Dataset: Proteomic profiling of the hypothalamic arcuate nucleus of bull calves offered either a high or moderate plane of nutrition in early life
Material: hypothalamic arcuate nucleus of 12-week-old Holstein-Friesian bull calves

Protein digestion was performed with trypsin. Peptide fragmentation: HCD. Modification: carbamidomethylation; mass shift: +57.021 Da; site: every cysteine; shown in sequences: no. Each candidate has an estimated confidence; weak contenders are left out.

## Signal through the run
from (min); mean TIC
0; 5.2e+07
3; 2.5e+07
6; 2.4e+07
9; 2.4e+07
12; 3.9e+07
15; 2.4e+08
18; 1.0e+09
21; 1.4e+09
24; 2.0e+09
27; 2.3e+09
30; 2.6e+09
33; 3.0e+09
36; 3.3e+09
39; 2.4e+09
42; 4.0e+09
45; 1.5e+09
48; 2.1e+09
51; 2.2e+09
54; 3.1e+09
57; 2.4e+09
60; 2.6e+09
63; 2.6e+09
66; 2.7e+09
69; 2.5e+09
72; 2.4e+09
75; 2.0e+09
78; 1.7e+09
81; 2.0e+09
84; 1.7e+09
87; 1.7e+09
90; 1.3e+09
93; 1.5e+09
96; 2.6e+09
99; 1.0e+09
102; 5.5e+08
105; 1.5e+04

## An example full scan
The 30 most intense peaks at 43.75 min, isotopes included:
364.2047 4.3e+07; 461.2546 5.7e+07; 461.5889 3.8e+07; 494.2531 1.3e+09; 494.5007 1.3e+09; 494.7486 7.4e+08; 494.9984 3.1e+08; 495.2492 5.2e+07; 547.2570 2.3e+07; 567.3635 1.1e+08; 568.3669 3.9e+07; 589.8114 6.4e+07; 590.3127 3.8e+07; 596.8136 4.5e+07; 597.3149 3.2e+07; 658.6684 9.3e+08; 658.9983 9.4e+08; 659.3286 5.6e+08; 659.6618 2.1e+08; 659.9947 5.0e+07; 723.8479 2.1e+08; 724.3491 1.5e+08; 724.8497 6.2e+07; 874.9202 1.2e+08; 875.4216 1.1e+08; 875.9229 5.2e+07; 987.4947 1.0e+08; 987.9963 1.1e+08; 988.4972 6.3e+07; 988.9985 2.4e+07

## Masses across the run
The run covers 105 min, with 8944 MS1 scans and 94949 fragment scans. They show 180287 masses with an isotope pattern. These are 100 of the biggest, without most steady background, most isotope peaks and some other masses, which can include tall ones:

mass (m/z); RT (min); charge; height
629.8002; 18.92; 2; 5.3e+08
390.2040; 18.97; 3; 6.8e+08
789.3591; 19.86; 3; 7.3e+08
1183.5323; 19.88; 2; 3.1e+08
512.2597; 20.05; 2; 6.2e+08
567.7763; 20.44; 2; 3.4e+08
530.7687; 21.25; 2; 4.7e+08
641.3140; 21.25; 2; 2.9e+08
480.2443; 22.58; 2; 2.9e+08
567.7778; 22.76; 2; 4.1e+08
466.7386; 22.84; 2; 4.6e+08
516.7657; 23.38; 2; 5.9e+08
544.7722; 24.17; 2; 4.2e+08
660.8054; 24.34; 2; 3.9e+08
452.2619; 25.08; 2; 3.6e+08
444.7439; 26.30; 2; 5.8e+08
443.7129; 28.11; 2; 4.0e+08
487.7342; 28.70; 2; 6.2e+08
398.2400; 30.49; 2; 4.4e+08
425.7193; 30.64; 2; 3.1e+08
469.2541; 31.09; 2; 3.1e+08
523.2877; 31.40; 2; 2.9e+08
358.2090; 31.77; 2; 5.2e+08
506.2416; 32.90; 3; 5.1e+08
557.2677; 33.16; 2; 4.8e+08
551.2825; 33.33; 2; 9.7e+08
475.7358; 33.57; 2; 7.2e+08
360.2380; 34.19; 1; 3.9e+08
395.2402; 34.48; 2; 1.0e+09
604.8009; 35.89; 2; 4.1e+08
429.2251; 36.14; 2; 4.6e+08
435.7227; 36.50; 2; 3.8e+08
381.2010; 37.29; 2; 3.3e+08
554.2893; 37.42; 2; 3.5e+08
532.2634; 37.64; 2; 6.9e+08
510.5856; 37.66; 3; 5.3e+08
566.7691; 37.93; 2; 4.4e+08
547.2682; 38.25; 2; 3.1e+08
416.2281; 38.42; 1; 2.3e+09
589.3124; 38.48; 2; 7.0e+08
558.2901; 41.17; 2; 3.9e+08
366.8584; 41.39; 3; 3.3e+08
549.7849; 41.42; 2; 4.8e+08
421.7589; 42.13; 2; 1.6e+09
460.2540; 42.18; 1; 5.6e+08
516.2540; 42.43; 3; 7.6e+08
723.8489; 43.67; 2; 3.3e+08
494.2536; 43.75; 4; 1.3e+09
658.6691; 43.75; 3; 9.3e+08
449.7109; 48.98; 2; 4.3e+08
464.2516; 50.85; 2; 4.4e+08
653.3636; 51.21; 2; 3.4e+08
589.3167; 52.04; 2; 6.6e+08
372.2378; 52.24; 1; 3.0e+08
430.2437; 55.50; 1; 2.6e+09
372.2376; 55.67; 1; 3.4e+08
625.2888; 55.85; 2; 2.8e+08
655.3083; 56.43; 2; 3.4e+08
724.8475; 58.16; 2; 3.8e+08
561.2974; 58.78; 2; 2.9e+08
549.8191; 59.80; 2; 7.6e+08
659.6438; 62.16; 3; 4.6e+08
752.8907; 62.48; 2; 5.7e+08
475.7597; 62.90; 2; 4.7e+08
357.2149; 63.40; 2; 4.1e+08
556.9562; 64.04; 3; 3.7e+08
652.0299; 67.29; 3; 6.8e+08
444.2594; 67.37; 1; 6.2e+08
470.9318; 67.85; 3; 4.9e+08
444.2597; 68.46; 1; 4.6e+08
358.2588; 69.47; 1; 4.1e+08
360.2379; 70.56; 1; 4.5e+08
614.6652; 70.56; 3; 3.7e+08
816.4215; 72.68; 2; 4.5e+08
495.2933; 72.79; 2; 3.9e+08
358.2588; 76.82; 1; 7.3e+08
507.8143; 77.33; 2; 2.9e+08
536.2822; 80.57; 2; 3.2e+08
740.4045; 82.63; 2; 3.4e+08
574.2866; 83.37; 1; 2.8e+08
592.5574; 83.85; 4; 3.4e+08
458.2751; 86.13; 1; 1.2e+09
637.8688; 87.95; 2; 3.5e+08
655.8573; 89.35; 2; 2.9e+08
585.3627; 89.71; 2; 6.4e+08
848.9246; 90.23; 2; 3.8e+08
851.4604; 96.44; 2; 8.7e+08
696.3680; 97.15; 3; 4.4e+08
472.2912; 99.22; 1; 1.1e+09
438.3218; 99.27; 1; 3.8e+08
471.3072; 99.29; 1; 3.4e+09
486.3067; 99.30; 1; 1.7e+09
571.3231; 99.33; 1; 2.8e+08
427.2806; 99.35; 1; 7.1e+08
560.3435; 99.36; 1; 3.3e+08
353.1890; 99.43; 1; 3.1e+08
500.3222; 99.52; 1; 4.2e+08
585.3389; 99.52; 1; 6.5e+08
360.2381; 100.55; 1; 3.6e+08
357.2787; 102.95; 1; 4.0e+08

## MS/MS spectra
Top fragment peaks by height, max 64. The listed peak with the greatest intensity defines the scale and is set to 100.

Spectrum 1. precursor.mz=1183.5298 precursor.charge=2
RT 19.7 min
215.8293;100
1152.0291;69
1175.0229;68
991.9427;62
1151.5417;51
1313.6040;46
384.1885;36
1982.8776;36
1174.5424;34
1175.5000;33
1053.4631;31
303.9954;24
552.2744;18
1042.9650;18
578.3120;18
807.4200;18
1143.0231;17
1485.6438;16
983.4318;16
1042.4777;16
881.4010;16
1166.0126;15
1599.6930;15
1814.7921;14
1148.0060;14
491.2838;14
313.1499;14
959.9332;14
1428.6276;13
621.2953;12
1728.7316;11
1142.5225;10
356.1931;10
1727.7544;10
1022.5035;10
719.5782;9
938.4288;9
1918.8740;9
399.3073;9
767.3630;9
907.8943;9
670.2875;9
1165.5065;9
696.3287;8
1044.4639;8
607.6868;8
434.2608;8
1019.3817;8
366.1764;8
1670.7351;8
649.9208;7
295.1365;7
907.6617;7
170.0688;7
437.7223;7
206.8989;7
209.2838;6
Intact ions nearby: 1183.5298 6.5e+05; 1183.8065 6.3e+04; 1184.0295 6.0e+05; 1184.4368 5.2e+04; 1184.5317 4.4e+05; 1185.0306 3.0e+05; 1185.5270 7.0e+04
Interpretation: APNTPASGANGDGSM[Oxidation]SQTQSGSTVK
Estimated probability: 99%
Alternative assignments: -
Protein: Protease 1 (P15636, Achromobacter lyticus), a common contaminant
Fragment ions:
int. PNT 313.15
a(4) 356.19
b(4)-H2O 366.18
b(4) 384.19
y(4) 434.26
y(5) 491.28
b(6) 552.27
y(6) 578.31
b(7)-H2O 621.30
b(8) 696.33
b(9) 767.36
y(8) 807.42
b(10) 881.40
y(19)^2+ 907.89
b(11) 938.43
y(21)-NH3^2+ 983.43
y(21)^2+ 991.94
y(10) 1022.50
y(22)^2+ 1042.48
b(12) 1053.46
y(24)^2+ 1148.01
y(11)-H2O 1151.54
precursor-H2O^2+ 1174.54
precursor-NH3^2+ 1175.02
y(13) 1313.60
y(14) 1428.63
y(15) 1485.64
y(16) 1599.69
y(17) 1670.74
y(18) 1727.75
y(19) 1814.79
y(21)-CH4SO 1918.87
y(21) 1982.88

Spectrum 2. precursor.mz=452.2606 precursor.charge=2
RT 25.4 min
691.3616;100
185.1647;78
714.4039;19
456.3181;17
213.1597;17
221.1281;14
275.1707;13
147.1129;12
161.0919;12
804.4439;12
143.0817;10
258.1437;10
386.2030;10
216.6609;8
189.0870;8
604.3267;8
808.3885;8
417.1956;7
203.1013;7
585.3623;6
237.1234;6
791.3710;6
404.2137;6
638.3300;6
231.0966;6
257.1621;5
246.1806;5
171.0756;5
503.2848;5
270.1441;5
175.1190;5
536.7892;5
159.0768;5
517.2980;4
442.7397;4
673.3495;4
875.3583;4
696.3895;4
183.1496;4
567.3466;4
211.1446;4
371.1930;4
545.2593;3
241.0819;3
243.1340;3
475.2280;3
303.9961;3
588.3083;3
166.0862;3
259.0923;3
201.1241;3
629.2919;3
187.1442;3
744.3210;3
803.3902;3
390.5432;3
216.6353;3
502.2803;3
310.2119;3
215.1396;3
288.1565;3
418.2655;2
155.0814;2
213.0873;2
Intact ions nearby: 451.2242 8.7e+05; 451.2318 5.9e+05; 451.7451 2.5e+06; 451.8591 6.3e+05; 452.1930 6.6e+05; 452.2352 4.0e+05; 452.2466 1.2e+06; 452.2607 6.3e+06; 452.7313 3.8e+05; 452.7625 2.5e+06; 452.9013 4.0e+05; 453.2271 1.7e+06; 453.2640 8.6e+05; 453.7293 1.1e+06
Interpretation: VISSIEQK
Estimated probability: 65%
Alternative assignments: VLSSIEQK (35%)
Protein: 14-3-3 protein theta (YWHAQ, Q3SZI4) (or a close relative)
Fragment ions, taking the likeliest candidate:
y(1) 147.11
a(2) 185.16
int. IS 201.12
b(2) 213.16
int. IE-CO 215.14
int. IE 243.13
y(2)-H2O 257.16
y(2)-NH3 258.14
int. ISS-H2O 270.14
y(2) 275.17
int. ISS 288.16
int. IEQ 371.19
y(3)-H2O 386.20
y(3) 404.21
int. SSIE 417.20
y(4) 517.30
y(5) 604.33
y(6)-H2O 673.35
y(6) 691.36
y(7) 804.44

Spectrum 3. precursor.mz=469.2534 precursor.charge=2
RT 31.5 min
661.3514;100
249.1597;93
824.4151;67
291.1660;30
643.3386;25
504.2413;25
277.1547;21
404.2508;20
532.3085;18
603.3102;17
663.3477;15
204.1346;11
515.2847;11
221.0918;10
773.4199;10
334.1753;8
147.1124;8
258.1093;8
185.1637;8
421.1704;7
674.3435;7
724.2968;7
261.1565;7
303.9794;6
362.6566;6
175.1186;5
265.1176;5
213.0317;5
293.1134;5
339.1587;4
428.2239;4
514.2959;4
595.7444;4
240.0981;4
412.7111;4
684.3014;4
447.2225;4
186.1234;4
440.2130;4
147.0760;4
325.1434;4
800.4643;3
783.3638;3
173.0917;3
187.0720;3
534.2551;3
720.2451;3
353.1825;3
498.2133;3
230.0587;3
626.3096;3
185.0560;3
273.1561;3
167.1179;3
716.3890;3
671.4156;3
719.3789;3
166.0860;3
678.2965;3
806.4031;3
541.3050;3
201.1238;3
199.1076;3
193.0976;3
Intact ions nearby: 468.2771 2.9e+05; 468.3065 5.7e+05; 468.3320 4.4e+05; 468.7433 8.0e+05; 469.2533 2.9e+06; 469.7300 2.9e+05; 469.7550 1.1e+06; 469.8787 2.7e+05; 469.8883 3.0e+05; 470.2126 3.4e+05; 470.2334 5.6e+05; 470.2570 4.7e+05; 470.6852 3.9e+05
Interpretation: LYEQLSGK
Estimated probability: 99%
Alternative assignments: -
Protein: Phosphatidylethanolamine-binding protein 1 (PEBP1, P13696)
Fragment ions:
y(1) 147.11
y(2)-H2O 186.12
int. LS 201.12
y(2) 204.13
int. EQ-H2O 240.10
a(2) 249.16
int. EQ 258.11
int. YE-CO 265.12
y(3)-H2O 273.16
b(2) 277.15
y(3) 291.17
int. YE 293.11
y(4) 404.25
y(7)^2+ 412.71
int. YEQ 421.17
y(5)-H2O 514.30
y(5)-NH3 515.28
y(5) 532.31
b(4) 534.26
y(6)-H2O 643.34
y(6) 661.35
y(7)-H2O 806.40
y(7) 824.42

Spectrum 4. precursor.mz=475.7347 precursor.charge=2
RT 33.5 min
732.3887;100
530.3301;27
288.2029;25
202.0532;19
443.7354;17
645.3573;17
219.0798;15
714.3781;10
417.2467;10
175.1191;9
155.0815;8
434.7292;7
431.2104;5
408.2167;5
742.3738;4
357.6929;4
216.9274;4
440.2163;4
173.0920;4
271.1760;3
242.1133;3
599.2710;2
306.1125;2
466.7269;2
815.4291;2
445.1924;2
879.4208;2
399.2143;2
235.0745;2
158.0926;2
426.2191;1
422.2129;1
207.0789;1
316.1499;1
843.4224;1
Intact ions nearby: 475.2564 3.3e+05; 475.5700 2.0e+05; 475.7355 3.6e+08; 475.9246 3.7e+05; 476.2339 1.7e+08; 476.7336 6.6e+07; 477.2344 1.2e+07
Interpretation: AM[Oxidation]SDLELR
Estimated probability: 99%
Alternative assignments: -
Protein: Vasopressin-neurophysin 2-copeptin (AVP, P01180)
Fragment ions:
b(2)-CH4SO 155.08
y(1)-NH3 158.09
y(1) 175.12
int. M[Oxidation]S-CO 207.08
b(2) 219.08
int. M[Oxidation]S 235.07
b(3)-CH4SO 242.11
y(2)-NH3 271.18
y(2) 288.20
b(3) 306.11
int. SDL 316.15
y(6)-H2O^2+ 357.69
y(7)-CH4SO^2+ 408.22
y(3) 417.25
y(7)-H2O^2+ 431.21
y(7)^2+ 440.22
precursor-CH4SO^2+ 443.74
int. SDLE 445.19
precursor-H2O^2+ 466.73
y(4) 530.33
b(6)-CH4SO 599.27
y(5) 645.36
y(6)-H2O 714.38
y(6) 732.39
y(7)-CH4SO 815.43
y(7) 879.42

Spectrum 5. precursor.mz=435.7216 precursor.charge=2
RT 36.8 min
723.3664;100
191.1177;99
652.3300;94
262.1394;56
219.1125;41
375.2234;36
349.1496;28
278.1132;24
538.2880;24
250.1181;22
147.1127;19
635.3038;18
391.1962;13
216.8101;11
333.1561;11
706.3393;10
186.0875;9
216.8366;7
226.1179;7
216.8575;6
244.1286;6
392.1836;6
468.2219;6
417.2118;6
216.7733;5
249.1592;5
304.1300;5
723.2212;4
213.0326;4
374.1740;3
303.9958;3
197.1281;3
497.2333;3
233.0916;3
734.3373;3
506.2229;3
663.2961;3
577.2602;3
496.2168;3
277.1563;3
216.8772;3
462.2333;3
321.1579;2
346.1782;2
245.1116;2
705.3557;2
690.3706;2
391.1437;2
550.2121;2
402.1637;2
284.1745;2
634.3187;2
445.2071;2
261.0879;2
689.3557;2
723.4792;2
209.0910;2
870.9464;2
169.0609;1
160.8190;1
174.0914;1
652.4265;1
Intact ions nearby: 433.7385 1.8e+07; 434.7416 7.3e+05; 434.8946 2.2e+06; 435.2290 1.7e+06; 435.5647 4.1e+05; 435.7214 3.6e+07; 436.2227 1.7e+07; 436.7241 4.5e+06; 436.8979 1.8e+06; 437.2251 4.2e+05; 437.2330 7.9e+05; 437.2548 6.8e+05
Interpretation: FANYIDK
Estimated probability: 99%
Alternative assignments: -
Protein: Vimentin (VIM, P48616)
Fragment ions:
y(1) 147.11
int. AN 186.09
a(2) 191.12
b(2) 219.11
y(2)-H2O 244.13
y(2)-NH3 245.11
int. YI-CO 249.16
int. NY-CO 250.12
y(2) 262.14
int. YI 277.16
int. NY 278.11
b(3) 333.16
int. ANY 349.15
y(3) 375.22
int. NYI 391.20
int. YID 392.18
int. ANYI 462.23
a(4) 468.22
b(4) 496.22
int. NYID 506.22
y(4) 538.29
y(5)-H2O 634.32
y(5)-NH3 635.30
y(5) 652.33
y(6)-H2O 705.36
y(6)-NH3 706.34
y(6) 723.37

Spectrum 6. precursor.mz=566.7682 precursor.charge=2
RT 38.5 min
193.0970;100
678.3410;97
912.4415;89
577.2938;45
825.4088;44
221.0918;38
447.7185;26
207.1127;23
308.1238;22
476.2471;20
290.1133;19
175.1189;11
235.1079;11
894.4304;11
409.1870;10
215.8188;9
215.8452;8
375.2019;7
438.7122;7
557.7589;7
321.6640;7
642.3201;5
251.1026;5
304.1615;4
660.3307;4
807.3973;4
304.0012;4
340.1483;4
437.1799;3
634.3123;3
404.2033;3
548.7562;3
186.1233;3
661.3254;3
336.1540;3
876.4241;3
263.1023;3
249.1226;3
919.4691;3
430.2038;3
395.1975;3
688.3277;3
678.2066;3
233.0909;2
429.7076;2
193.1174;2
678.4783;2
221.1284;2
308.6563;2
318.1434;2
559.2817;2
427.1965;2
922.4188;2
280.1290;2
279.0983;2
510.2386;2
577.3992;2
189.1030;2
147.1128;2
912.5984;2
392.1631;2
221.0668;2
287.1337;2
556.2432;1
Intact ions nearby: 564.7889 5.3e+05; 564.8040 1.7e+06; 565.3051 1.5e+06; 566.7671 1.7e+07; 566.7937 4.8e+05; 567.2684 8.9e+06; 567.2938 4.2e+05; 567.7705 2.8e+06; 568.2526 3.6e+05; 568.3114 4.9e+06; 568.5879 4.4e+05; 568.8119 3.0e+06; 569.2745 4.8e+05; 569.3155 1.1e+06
Interpretation: GYSFTTTAER
Estimated probability: 99%
Alternative assignments: -
Protein: Actin, cytoplasmic 2 (ACTG1, P63258) (or a close relative)
Fragment ions:
y(1) 175.12
a(2) 193.10
int. SF-CO 207.11
b(2) 221.09
int. FT-CO 221.13
int. YS-H2O 233.09
int. SF 235.11
int. FT 249.12
int. YS 251.10
a(3) 280.13
y(2)-NH3 287.13
b(3)-H2O 290.11
y(2) 304.16
b(3) 308.12
int. SFT-H2O 318.14
int. SFT 336.15
y(3) 375.20
y(7)-H2O^2+ 404.20
b(4)-H2O 437.18
y(8)-H2O^2+ 447.72
y(4) 476.25
b(5) 556.24
precursor-H2O^2+ 557.76
y(5)-H2O 559.28
y(5) 577.29
y(6)-H2O 660.33
y(6) 678.34
y(7)-H2O 807.40
y(7) 825.41
y(8)-H2O 894.43
y(8) 912.44

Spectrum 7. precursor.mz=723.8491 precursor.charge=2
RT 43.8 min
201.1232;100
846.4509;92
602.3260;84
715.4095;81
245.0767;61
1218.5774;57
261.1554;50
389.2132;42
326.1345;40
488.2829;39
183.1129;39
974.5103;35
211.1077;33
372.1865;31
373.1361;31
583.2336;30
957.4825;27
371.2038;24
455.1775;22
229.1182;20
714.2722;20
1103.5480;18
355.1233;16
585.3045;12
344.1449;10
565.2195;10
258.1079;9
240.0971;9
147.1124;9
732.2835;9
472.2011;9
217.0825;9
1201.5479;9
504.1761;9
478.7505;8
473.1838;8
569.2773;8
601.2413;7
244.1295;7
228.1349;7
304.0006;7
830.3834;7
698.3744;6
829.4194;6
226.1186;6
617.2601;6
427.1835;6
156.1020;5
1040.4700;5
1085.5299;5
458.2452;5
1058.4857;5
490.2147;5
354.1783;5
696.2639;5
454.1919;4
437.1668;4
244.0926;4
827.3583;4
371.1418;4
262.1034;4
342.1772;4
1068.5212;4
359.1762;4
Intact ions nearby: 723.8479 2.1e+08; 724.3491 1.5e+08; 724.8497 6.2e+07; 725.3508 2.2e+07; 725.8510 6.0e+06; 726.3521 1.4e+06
Interpretation: EVDEQMLNVQNK
Estimated probability: 99%
Alternative assignments: -
Protein: Tubulin beta-4B chain (TUBB4B, Q3MHM5) (or a close relative)
Fragment ions:
y(1) 147.11
a(2) 201.12
b(2)-H2O 211.11
int. DE-CO 217.08
int. LN 228.13
b(2) 229.12
int. EQ-H2O 240.10
y(2)-NH3 244.13
int. DE 245.08
int. EQ 258.11
y(2) 261.16
b(3)-H2O 326.13
int. NVQ 342.18
b(3) 344.14
int. DEQ-H2O 355.12
int. MLN 359.18
y(3)-H2O 371.20
y(3)-NH3 372.19
int. DEQ 373.14
y(3) 389.21
b(4)-H2O 455.18
int. MLNV 458.25
int. VDEQ 472.20
b(4) 473.18
y(4) 488.28
int. DEQM 504.18
b(5)-H2O 583.23
y(5)-NH3 585.30
b(5) 601.24
y(5) 602.33
y(6)-NH3 698.37
b(6)-H2O 714.27
y(6) 715.41
b(6) 732.28
b(7)-H2O 827.36
y(7)-NH3 829.42
y(7) 846.45
y(8)-NH3 957.48
y(8) 974.51
b(9)-H2O 1040.47
b(9) 1058.49
y(9)-H2O 1085.53
y(9) 1103.55
y(10)-NH3 1201.55
y(10) 1218.58

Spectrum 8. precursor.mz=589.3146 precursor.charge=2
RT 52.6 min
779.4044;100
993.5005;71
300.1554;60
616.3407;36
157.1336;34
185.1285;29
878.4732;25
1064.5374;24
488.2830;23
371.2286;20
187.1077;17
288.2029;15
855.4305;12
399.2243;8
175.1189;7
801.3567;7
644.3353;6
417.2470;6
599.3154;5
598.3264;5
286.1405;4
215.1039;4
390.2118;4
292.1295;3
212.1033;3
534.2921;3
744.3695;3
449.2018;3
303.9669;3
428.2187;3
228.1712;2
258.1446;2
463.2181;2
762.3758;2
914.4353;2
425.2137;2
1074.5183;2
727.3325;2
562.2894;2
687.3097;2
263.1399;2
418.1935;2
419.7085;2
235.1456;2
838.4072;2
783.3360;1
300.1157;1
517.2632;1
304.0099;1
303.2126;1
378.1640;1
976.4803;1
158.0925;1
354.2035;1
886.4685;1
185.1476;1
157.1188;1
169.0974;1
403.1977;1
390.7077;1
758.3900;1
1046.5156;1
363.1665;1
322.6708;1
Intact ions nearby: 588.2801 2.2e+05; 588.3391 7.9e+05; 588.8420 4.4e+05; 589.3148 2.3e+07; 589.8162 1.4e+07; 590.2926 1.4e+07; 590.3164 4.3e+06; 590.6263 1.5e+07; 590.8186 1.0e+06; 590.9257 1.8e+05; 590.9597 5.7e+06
Interpretation: LADVYQAELR
Estimated probability: 99%
Alternative assignments: -
Protein: Glial fibrillary acidic protein (GFAP, Q28115)
Fragment ions:
a(2) 157.13
y(1)-NH3 158.09
y(1) 175.12
b(2) 185.13
int. DV-CO 187.11
int. DV 215.10
int. VY-CO 235.15
int. VY 263.14
int. ADV 286.14
y(2) 288.20
int. YQ 292.13
b(3) 300.16
int. YQA 363.17
a(4) 371.23
int. DVY 378.16
b(4) 399.22
y(3) 417.25
int. ADVY 449.20
y(4) 488.28
a(5) 534.29
b(5) 562.29
y(5)-H2O 598.33
y(5)-NH3 599.32
y(5) 616.34
y(6)-NH3 762.38
y(6) 779.40
y(7) 878.47
y(8)-NH3 976.48
y(8) 993.50
y(9) 1064.54
Probably co-isolated: HSTVFDNLPNPEDRK (3+, m/z 590.29): y(2) 303.21, b(4) 425.21, y(5) 644.34, b(6) 687.31, b(7) 801.36, y(7) 855.43, b(8) 914.44

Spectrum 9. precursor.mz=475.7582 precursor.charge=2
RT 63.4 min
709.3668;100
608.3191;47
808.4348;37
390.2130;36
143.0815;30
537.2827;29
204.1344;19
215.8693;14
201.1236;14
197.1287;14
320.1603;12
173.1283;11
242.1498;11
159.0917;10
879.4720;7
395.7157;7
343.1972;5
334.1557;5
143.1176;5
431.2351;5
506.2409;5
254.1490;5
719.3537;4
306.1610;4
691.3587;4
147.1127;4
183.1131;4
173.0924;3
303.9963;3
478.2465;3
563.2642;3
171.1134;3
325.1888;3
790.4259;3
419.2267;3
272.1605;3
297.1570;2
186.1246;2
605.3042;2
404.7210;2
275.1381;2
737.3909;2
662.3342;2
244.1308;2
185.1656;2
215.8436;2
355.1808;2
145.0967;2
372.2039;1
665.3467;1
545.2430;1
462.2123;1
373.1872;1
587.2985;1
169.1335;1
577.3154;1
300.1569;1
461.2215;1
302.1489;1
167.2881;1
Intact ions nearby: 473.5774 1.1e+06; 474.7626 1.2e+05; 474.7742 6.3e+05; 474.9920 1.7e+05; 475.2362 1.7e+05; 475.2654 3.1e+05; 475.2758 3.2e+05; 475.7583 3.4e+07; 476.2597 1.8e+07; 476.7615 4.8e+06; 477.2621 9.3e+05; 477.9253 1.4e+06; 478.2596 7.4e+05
Interpretation: AAVTAFWGK
Estimated probability: 99%
Alternative assignments: -
Protein: Hemoglobin subunit beta (HBB, P02070) (or a close relative)
Fragment ions:
b(2) 143.08
int. AV-CO 143.12
int. TA-CO 145.10
y(1) 147.11
Imm-W 159.09
int. AV 171.11
int. TA 173.09
int. VT-CO 173.13
int. VT-H2O 183.11
y(2)-H2O 186.12
int. VT 201.12
y(2) 204.13
b(3) 242.15
int. AVT-H2O 254.15
int. AVT 272.16
int. TAF-H2O 302.15
int. FW-CO 306.16
int. TAF 320.16
b(4)-H2O 325.19
int. FW 334.16
b(4) 343.20
y(3)-H2O 372.20
y(3)-NH3 373.19
y(3) 390.21
y(7)-H2O^2+ 395.72
y(7)^2+ 404.72
int. VTAF 419.23
y(8)-H2O^2+ 431.24
int. AFWG 462.21
int. TAFW 506.24
y(4) 537.28
y(5) 608.32
y(6)-H2O 691.36
y(6) 709.37
y(7)-H2O 790.43
y(7) 808.43
y(8) 879.47

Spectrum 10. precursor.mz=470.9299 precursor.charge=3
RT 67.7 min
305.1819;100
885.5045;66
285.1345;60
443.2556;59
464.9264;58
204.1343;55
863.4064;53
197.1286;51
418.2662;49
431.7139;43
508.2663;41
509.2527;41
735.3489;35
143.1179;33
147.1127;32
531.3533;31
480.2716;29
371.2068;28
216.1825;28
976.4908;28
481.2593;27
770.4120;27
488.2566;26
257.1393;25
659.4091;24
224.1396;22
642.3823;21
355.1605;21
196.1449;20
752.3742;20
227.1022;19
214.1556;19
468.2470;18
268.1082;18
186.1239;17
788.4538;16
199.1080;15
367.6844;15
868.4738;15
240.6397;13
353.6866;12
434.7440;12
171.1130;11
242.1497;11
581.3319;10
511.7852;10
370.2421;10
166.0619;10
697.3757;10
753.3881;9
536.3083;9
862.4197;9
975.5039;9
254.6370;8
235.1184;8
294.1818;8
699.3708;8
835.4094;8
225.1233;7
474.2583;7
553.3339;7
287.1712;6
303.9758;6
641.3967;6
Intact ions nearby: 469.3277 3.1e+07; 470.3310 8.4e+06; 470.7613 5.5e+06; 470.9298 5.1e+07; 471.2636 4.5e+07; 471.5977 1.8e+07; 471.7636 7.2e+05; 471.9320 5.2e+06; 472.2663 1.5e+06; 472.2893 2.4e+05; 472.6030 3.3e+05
Interpretation: QLFHPEQLITGK
Estimated probability: 99%
Alternative assignments: -
Protein: Tubulin alpha-1B chain (P81947) (or a close relative)
Fragment ions:
y(1) 147.11
y(2)-H2O 186.12
int. PE-CO 199.11
y(2) 204.13
a(2) 214.16
b(2)-H2O 224.14
b(2)-NH3 225.12
int. PE 227.10
int. HP 235.12
b(2) 242.15
b(4)-H2O^2+ 254.64
int. FH-CO 257.14
int. FH 285.13
y(3)-H2O 287.17
y(3) 305.18
int. PEQ 355.16
b(6)-H2O^2+ 367.68
b(3)-H2O 371.21
y(4) 418.27
b(7)-H2O^2+ 431.71
y(8)-NH3^2+ 434.74
y(8)^2+ 443.26
precursor-H2O^3+ 464.93
int. PEQL 468.25
b(8)-H2O^2+ 488.26
b(4)-H2O 508.27
b(4)-NH3 509.25
y(9)^2+ 511.79
y(5) 531.35
int. PEQLI 581.33
y(6)-H2O 641.40
y(6)-NH3 642.38
y(6) 659.41
b(6)-NH3 735.35
b(6) 752.37
y(7) 788.45
b(7)-H2O 862.42
b(7)-NH3 863.41
y(8)-NH3 868.47
y(8) 885.50
b(8)-H2O 975.50
b(8)-NH3 976.49

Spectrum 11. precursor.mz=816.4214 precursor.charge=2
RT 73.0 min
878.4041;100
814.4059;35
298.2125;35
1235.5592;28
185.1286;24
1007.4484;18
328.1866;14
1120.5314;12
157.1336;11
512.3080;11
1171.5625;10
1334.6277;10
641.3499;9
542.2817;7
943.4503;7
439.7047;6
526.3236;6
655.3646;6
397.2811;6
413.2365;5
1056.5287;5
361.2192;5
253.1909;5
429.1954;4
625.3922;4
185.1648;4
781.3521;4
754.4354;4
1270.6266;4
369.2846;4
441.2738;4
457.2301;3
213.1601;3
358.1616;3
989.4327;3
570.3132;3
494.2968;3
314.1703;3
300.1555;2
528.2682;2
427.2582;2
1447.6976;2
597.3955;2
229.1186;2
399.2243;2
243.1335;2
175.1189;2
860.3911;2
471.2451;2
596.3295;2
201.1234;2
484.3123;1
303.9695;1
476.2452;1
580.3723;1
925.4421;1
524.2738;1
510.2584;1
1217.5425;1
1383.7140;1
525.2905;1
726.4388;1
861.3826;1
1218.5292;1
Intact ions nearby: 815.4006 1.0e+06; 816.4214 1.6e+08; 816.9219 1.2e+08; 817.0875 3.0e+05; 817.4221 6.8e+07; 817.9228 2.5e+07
Interpretation: AILVDLEPGTM[Oxidation]DSVR
Estimated probability: 99%
Alternative assignments: -
Protein: Tubulin beta-2B chain (TUBB2B, Q6B856) (or a close relative)
Fragment ions:
a(2) 157.13
y(1) 175.12
b(2) 185.13
int. LV-CO 185.16
int. DL-CO 201.12
int. LV 213.16
int. DL 229.12
int. LE 243.13
b(3) 298.21
int. LVD 328.19
int. DLE 358.16
y(3) 361.22
a(4) 369.28
b(4) 397.28
y(8)^2+ 439.70
int. ILVD 441.27
int. VDLE 457.23
y(4) 476.25
a(5) 484.31
b(5)-H2O 494.30
b(5) 512.31
a(6) 597.40
b(6) 625.39
a(7) 726.44
b(7) 754.44
y(7) 781.35
y(8)-CH4SO 814.41
y(8)-H2O 860.39
y(8)-NH3 861.38
y(8) 878.40
y(9)-CH4SO 943.45
y(9)-H2O 989.43
y(9) 1007.45
y(10)-CH4SO 1056.53
y(10) 1120.53
y(11)-CH4SO 1171.56
y(11)-H2O 1217.54
y(11)-NH3 1218.53
y(11) 1235.56
y(12)-CH4SO 1270.63
y(12) 1334.63
y(13)-CH4SO 1383.71
y(13) 1447.70

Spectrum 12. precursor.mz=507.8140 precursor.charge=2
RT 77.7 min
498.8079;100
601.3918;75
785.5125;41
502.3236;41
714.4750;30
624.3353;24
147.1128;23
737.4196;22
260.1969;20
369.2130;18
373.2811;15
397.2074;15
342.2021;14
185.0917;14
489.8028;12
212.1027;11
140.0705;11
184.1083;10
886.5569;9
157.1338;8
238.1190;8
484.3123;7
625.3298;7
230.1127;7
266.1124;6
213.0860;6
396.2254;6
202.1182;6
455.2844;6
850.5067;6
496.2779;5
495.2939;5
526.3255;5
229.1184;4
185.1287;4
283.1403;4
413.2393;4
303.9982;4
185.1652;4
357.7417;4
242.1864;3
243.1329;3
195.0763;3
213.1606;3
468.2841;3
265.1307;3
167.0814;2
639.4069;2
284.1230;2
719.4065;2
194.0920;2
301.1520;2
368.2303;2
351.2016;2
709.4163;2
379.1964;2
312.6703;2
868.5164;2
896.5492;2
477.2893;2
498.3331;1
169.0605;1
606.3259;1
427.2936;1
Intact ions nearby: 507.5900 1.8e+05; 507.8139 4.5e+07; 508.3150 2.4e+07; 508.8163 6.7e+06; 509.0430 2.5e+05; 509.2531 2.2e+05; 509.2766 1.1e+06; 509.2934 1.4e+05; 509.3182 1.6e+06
Interpretation: QTALVELLK
Estimated probability: 99%
Alternative assignments: -
Protein: Albumin (ALB, P02769)
Fragment ions:
y(1) 147.11
int. AL-CO 157.13
int. AL 185.13
int. LV-CO 185.17
a(2) 202.12
b(2)-H2O 212.10
b(2)-NH3 213.09
int. LV 213.16
int. VE 229.12
b(2) 230.11
y(2)-H2O 242.19
int. EL 243.13
y(2) 260.20
b(3)-H2O 283.14
b(3)-NH3 284.12
b(3) 301.15
int. LVE 342.20
y(6)^2+ 357.74
y(3) 373.28
b(4)-H2O 396.23
b(4)-NH3 397.21
int. ALVE 413.24
int. LVEL 455.28
y(4)-H2O 484.31
b(5)-H2O 495.29
b(5)-NH3 496.28
precursor-H2O^2+ 498.81
y(4) 502.32
y(5) 601.39
b(6)-H2O 624.34
y(6) 714.48
b(7)-H2O 737.42
y(7) 785.51
b(8)-H2O 850.51
b(8) 868.52
y(8) 886.56

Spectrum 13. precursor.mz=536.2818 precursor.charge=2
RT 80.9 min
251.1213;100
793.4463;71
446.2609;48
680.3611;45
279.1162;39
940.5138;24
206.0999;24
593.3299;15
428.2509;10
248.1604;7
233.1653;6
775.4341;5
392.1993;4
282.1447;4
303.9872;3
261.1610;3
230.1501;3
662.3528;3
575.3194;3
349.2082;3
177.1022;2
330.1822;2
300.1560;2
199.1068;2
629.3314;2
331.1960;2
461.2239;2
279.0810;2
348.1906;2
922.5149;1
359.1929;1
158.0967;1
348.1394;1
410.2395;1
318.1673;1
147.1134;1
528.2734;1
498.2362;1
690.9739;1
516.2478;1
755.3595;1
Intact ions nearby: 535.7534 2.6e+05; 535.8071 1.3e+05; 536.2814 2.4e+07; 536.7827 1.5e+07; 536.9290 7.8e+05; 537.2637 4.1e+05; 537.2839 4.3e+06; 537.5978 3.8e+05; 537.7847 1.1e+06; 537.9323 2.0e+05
Interpretation: MFLSFPTTK
Estimated probability: 99%
Alternative assignments: -
Protein: Hemoglobin subunit alpha (HBA, P01966) (or a close relative)
Fragment ions:
y(1) 147.11
int. PT 199.11
y(2)-H2O 230.15
int. FL-CO 233.17
y(2) 248.16
a(2) 251.12
int. FL 261.16
b(2) 279.12
int. PTT-H2O 282.14
int. PTT 300.16
int. FLS-H2O 330.18
y(3)-H2O 331.20
int. FLS 348.19
y(3) 349.21
b(3) 392.20
y(4)-H2O 428.25
y(4) 446.26
b(4)-H2O 461.22
y(5)-H2O 575.32
y(5) 593.33
y(6)-H2O 662.35
y(6) 680.36
y(7)-H2O 775.43
y(7) 793.45
y(8) 940.51

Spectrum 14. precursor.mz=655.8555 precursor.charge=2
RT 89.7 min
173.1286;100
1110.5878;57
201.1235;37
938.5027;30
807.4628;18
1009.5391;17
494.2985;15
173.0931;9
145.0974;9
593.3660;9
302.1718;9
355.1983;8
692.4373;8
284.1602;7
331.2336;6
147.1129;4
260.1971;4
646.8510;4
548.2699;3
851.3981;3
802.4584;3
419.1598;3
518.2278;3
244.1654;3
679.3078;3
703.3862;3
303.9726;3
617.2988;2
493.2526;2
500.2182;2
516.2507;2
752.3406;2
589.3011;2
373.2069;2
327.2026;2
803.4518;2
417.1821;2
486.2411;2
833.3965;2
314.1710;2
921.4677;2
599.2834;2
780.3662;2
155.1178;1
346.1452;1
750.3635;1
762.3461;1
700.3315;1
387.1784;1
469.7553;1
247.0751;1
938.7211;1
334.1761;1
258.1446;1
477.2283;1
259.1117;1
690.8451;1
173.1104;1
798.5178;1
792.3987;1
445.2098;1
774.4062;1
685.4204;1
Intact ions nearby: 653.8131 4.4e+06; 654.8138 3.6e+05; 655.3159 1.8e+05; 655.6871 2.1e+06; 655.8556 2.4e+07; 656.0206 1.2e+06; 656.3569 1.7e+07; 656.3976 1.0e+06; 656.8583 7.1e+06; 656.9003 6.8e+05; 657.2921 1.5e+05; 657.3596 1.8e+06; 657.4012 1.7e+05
Interpretation: TVTAMDVVYALK
Estimated probability: 99%
Alternative assignments: -
Protein: Histone H4 (P62803)
Fragment ions:
int. TA-CO 145.10
y(1) 147.11
int. TA 173.09
a(2) 173.13
b(2) 201.12
int. MD 247.08
y(2) 260.20
b(3)-H2O 284.16
b(3) 302.17
int. DVV 314.17
y(3) 331.23
int. VYA 334.18
int. MDV 346.15
b(4)-H2O 355.20
b(4) 373.21
int. AMDV 417.18
int. TAMD 419.16
int. MDVV 445.21
y(8)^2+ 469.76
b(5)-H2O 486.24
y(4) 494.30
y(5) 593.37
precursor-H2O^2+ 646.85
y(6) 692.44
b(7)-H2O 700.33
y(7) 807.46
y(8)-NH3 921.47
y(8) 938.50
y(9) 1009.54
y(10) 1110.59

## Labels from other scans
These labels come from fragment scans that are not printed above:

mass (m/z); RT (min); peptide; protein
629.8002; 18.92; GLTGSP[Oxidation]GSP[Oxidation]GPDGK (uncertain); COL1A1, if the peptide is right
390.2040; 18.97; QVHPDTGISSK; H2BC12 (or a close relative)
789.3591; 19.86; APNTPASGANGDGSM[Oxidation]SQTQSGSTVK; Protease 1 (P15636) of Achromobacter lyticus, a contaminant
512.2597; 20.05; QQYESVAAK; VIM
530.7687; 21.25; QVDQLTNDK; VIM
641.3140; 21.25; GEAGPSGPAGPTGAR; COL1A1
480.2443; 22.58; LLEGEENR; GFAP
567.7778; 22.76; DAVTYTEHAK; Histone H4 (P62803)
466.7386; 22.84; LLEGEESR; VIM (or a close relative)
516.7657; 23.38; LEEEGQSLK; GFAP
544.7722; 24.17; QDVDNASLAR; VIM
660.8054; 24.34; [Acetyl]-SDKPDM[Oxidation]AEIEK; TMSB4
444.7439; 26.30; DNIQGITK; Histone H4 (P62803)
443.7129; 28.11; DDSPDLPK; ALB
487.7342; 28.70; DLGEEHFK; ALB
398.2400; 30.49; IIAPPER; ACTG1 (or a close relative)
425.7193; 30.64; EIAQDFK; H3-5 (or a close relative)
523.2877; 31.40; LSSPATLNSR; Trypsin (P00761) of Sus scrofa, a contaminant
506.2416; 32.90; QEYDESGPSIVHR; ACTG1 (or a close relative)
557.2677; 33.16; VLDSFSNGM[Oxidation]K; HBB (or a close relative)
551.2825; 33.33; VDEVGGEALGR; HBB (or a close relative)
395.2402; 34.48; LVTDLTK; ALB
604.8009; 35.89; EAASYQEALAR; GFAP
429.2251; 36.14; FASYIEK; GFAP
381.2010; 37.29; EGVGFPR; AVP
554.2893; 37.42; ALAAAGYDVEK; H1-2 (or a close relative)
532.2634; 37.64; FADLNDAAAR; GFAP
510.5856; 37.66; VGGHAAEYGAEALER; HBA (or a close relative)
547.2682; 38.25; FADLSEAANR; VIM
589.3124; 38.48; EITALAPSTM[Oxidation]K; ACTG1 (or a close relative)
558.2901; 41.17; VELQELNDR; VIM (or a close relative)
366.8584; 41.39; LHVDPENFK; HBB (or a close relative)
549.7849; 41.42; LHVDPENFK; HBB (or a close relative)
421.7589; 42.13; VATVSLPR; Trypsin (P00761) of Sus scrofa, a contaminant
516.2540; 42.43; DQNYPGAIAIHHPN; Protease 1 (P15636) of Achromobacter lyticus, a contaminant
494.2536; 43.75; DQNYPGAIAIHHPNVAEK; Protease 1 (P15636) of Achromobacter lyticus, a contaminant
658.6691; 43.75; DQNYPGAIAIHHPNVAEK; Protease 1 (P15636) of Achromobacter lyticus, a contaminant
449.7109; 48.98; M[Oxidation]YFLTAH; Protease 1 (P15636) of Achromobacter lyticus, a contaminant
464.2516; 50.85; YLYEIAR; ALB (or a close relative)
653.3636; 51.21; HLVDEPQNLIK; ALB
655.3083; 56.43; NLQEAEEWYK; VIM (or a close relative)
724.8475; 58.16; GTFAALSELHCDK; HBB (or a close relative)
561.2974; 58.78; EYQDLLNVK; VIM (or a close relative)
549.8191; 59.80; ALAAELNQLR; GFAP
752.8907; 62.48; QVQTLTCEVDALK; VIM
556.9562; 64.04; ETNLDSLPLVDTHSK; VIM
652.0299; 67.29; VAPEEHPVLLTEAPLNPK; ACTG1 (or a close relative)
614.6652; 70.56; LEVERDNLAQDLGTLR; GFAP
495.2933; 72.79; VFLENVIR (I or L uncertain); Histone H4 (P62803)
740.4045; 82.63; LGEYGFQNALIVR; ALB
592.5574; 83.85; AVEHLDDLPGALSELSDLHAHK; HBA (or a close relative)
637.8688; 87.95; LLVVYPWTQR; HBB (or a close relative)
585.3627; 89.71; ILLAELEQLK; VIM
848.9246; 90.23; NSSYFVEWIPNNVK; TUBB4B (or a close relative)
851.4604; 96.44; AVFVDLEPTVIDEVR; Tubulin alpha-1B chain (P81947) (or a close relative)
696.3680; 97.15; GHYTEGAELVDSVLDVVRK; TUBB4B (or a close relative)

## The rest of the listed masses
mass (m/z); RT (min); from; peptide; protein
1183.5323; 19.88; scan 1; APNTPASGANGDGSM[Oxidation]SQTQSGSTVK; Protease 1 (P15636) of Achromobacter lyticus, a contaminant
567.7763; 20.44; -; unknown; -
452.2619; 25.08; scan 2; VISSIEQK (I or L uncertain); YWHAQ (or a close relative)
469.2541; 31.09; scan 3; LYEQLSGK; PEBP1
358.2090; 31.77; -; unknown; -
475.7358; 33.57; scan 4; AM[Oxidation]SDLELR; AVP
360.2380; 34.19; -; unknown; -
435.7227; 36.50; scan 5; FANYIDK; VIM
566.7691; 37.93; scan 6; GYSFTTTAER; ACTG1 (or a close relative)
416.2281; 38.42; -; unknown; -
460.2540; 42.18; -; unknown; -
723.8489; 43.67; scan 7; EVDEQMLNVQNK; TUBB4B (or a close relative)
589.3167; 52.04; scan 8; LADVYQAELR; GFAP
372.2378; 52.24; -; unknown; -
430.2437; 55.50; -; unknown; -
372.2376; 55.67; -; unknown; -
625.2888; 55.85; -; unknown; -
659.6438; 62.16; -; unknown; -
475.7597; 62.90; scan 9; AAVTAFWGK; HBB (or a close relative)
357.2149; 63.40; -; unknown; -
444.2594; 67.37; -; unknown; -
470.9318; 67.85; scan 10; QLFHPEQLITGK; Tubulin alpha-1B chain (P81947) (or a close relative)
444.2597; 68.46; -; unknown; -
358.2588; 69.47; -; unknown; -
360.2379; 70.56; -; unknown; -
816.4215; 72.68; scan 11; AILVDLEPGTM[Oxidation]DSVR; TUBB2B (or a close relative)
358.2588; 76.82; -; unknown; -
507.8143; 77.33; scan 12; QTALVELLK; ALB
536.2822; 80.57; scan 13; MFLSFPTTK; HBA (or a close relative)
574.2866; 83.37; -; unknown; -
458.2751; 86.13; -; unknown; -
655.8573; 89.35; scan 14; TVTAMDVVYALK; Histone H4 (P62803)
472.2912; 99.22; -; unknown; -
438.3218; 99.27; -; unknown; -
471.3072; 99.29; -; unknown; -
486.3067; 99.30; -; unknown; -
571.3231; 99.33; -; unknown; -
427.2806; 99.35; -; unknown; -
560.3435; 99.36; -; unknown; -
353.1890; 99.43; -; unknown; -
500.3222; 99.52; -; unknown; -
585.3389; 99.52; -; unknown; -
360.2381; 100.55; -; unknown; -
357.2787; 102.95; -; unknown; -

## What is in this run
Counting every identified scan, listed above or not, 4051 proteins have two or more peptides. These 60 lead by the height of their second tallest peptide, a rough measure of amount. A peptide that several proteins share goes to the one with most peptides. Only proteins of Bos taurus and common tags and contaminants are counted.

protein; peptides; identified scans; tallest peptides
Protease 1 (P15636, Achromobacter lyticus), a common contaminant; 46; 191; 1.3e+09 7.6e+08 7.3e+08
Hemoglobin subunit beta (HBB, P02070); 28; 177; 9.7e+08 7.5e+08 4.8e+08
Actin, cytoplasmic 2 (ACTG1, P63258); 59; 325; 1.2e+09 7.0e+08 7.0e+08
Glial fibrillary acidic protein (GFAP, Q28115); 79; 463; 7.6e+08 6.9e+08 6.6e+08
Histone H2B type 1-K (H2BC12, Q2M2T1) (or a close relative); 15; 71; 1.3e+09 6.8e+08 2.8e+08
Tubulin alpha-1B chain (P81947) (or a close relative); 49; 347; 8.7e+08 6.6e+08 6.1e+08
Vimentin (VIM, P48616); 77; 413; 6.4e+08 6.2e+08 5.7e+08
Albumin (ALB, P02769); 48; 205; 1.0e+09 6.2e+08 6.1e+08
Histone H4 (P62803); 18; 72; 5.8e+08 4.1e+08 3.9e+08
Tubulin beta-4B chain (TUBB4B, Q3MHM5); 46; 295; 4.4e+08 3.8e+08 3.3e+08
Hemoglobin subunit alpha (HBA, P01966); 27; 197; 5.3e+08 3.7e+08 3.4e+08
Histone H1.2 (H1-2, P02253); 7; 17; 3.7e+08 3.5e+08 1.6e+08
Vasopressin-neurophysin 2-copeptin (AVP, P01180); 19; 60; 7.2e+08 3.3e+08 2.0e+08
Histone H3.3C (H3-5, A5PK61) (or a close relative); 7; 14; 3.4e+08 3.1e+08 2.6e+07
Collagen alpha-1(I) chain (COL1A1, P02453); 32; 78; 5.3e+08 2.9e+08 2.0e+08
Trypsin (P00761, Sus scrofa), a common contaminant; 12; 41; 1.6e+09 2.9e+08 4.9e+07
Phosphatidylethanolamine-binding protein 1 (PEBP1, P13696); 17; 37; 3.1e+08 2.8e+08 1.9e+08
Glyceraldehyde-3-phosphate dehydrogenase (GAPDH, P10096); 27; 173; 2.7e+08 2.6e+08 1.5e+08
Calmodulin (CALM, P62157); 8; 29; 2.6e+08 2.4e+08 1.2e+08
Collagen alpha-2(I) chain (COL1A2, P02465); 35; 64; 2.4e+08 2.0e+08 1.8e+08
14-3-3 protein epsilon (YWHAE, P62261); 22; 136; 3.3e+08 1.9e+08 1.2e+08
Dihydropyrimidinase-related protein 2 (DPYSL2, O02675); 34; 255; 2.1e+08 1.8e+08 1.6e+08
Ubiquitin-ribosomal protein eS31 fusion protein (RPS27A, P62992); 7; 50; 1.9e+08 1.8e+08 7.8e+07
Heat shock protein HSP 90-alpha (HSP90AA1, Q76LV2); 46; 235; 2.2e+08 1.7e+08 1.4e+08
Endoplasmic reticulum chaperone BiP (HSPA5, Q0VCX2); 36; 96; 2.0e+08 1.7e+08 8.1e+07
Elongation factor 1-alpha 1 (EEF1A1, P68103); 26; 138; 2.4e+08 1.6e+08 8.4e+07
Peptidyl-prolyl cis-trans isomerase A (PPIA, P62935); 10; 50; 2.3e+08 1.6e+08 5.8e+07
Brain acid soluble protein 1 (BASP1, P80724); 18; 43; 1.8e+08 1.6e+08 1.2e+08
Alpha-enolase (ENO1, Q9XSJ4); 29; 201; 1.7e+08 1.5e+08 1.5e+08
Creatine kinase B-type (CKB, Q5EA61); 24; 138; 2.1e+08 1.5e+08 8.6e+07
Tubulin beta-2B chain (TUBB2B, Q6B856); 12; 117; 4.5e+08 1.5e+08 1.3e+08
Heat shock cognate 71 kDa protein (HSPA8, P19120); 31; 123; 1.5e+08 1.4e+08 1.4e+08
Peroxiredoxin-1 (PRDX1, Q5E947); 13; 36; 1.6e+08 1.4e+08 1.2e+08
Sodium/potassium-transporting ATPase subunit alpha-1 (ATP1A1, Q08DA1); 45; 135; 1.8e+08 1.3e+08 1.2e+08
Triosephosphate isomerase (TPI1, Q5E956); 22; 72; 1.3e+08 1.3e+08 1.2e+08
ATP synthase F(1) complex subunit alpha, mitochondrial (ATP5F1A, P19483); 30; 107; 1.2e+08 1.2e+08 1.1e+08
Guanine nucleotide-binding protein G(I)/G(S)/G(T) subunit beta-2 (GNB2, P11017); 18; 44; 2.1e+08 1.2e+08 4.9e+07
Serpin A3-1 (SERPINA3-1, Q9TTE1) (or a close relative); 15; 29; 1.5e+08 1.2e+08 9.8e+07
ATP synthase F(1) complex catalytic subunit beta, mitochondrial (ATP5F1B, P00829); 30; 122; 1.7e+08 1.1e+08 7.6e+07
Chromogranin-A (CHGA, P05059); 56; 111; 2.6e+08 1.1e+08 7.5e+07
Protein disulfide-isomerase A3 (PDIA3, P38657); 38; 90; 1.1e+08 1.1e+08 1.0e+08
Heat shock protein beta-1 (HSPB1, Q3T149); 19; 55; 1.7e+08 1.1e+08 9.5e+07
Ig-like domain-containing protein (A0A3Q1M3L6); 14; 46; 1.3e+08 1.1e+08 7.0e+07
Glutathione S-transferase Mu 1 (GSTM1, Q9N0V4); 22; 43; 1.4e+08 1.1e+08 6.4e+07
Peroxiredoxin-2 (PRDX2, Q9BGI3); 12; 43; 1.2e+08 1.1e+08 9.2e+07
Myelin basic protein (MBP, P02687); 15; 34; 2.1e+08 1.1e+08 9.7e+07
14-3-3 protein zeta/delta (YWHAZ, P63103); 16; 32; 1.1e+08 1.1e+08 7.9e+07
Myelin proteolipid protein (PLP1, P04116); 7; 26; 2.8e+08 1.1e+08 7.8e+07
Pyruvate kinase (PKM, A0AAA9RXQ2); 38; 100; 1.2e+08 1.0e+08 7.4e+07
Endoplasmin (HSP90B1, Q95M18); 40; 82; 1.3e+08 1.0e+08 5.7e+07
Parkinson disease protein 7 homolog (PARK7, Q5E946); 13; 48; 1.3e+08 1.0e+08 8.3e+07
Phosphoglycerate kinase 1 (PGK1, Q3T0P6); 23; 72; 1.2e+08 9.8e+07 8.6e+07
Histone H2A.J (H2AJ, Q3ZBX9) (or a close relative); 12; 53; 3.8e+08 9.6e+07 9.2e+07
Ubiquitin carboxyl-terminal hydrolase isozyme L1 (UCHL1, P23356); 16; 42; 1.2e+08 9.6e+07 6.2e+07
14-3-3 protein theta (YWHAQ, Q3SZI4); 17; 37; 3.6e+08 9.6e+07 5.7e+07
Ketimine reductase mu-crystallin (CRYM, Q2KHX6); 10; 38; 1.1e+08 9.4e+07 7.3e+07
Fructose-bisphosphate aldolase (ALDOC, A0A3S5ZPB0); 32; 80; 1.2e+08 9.3e+07 7.7e+07
Sodium/potassium-transporting ATPase subunit beta (ATP1B1, G3MWR4); 11; 25; 9.4e+07 9.1e+07 4.8e+07
Sodium/potassium-transporting ATPase subunit alpha (ATP1A3, A0A3Q1N346); 32; 98; 1.1e+08 8.9e+07 7.7e+07
Guanine nucleotide-binding protein G(o) subunit alpha (GNAO1, P08239); 17; 90; 2.0e+08 8.7e+07 8.6e+07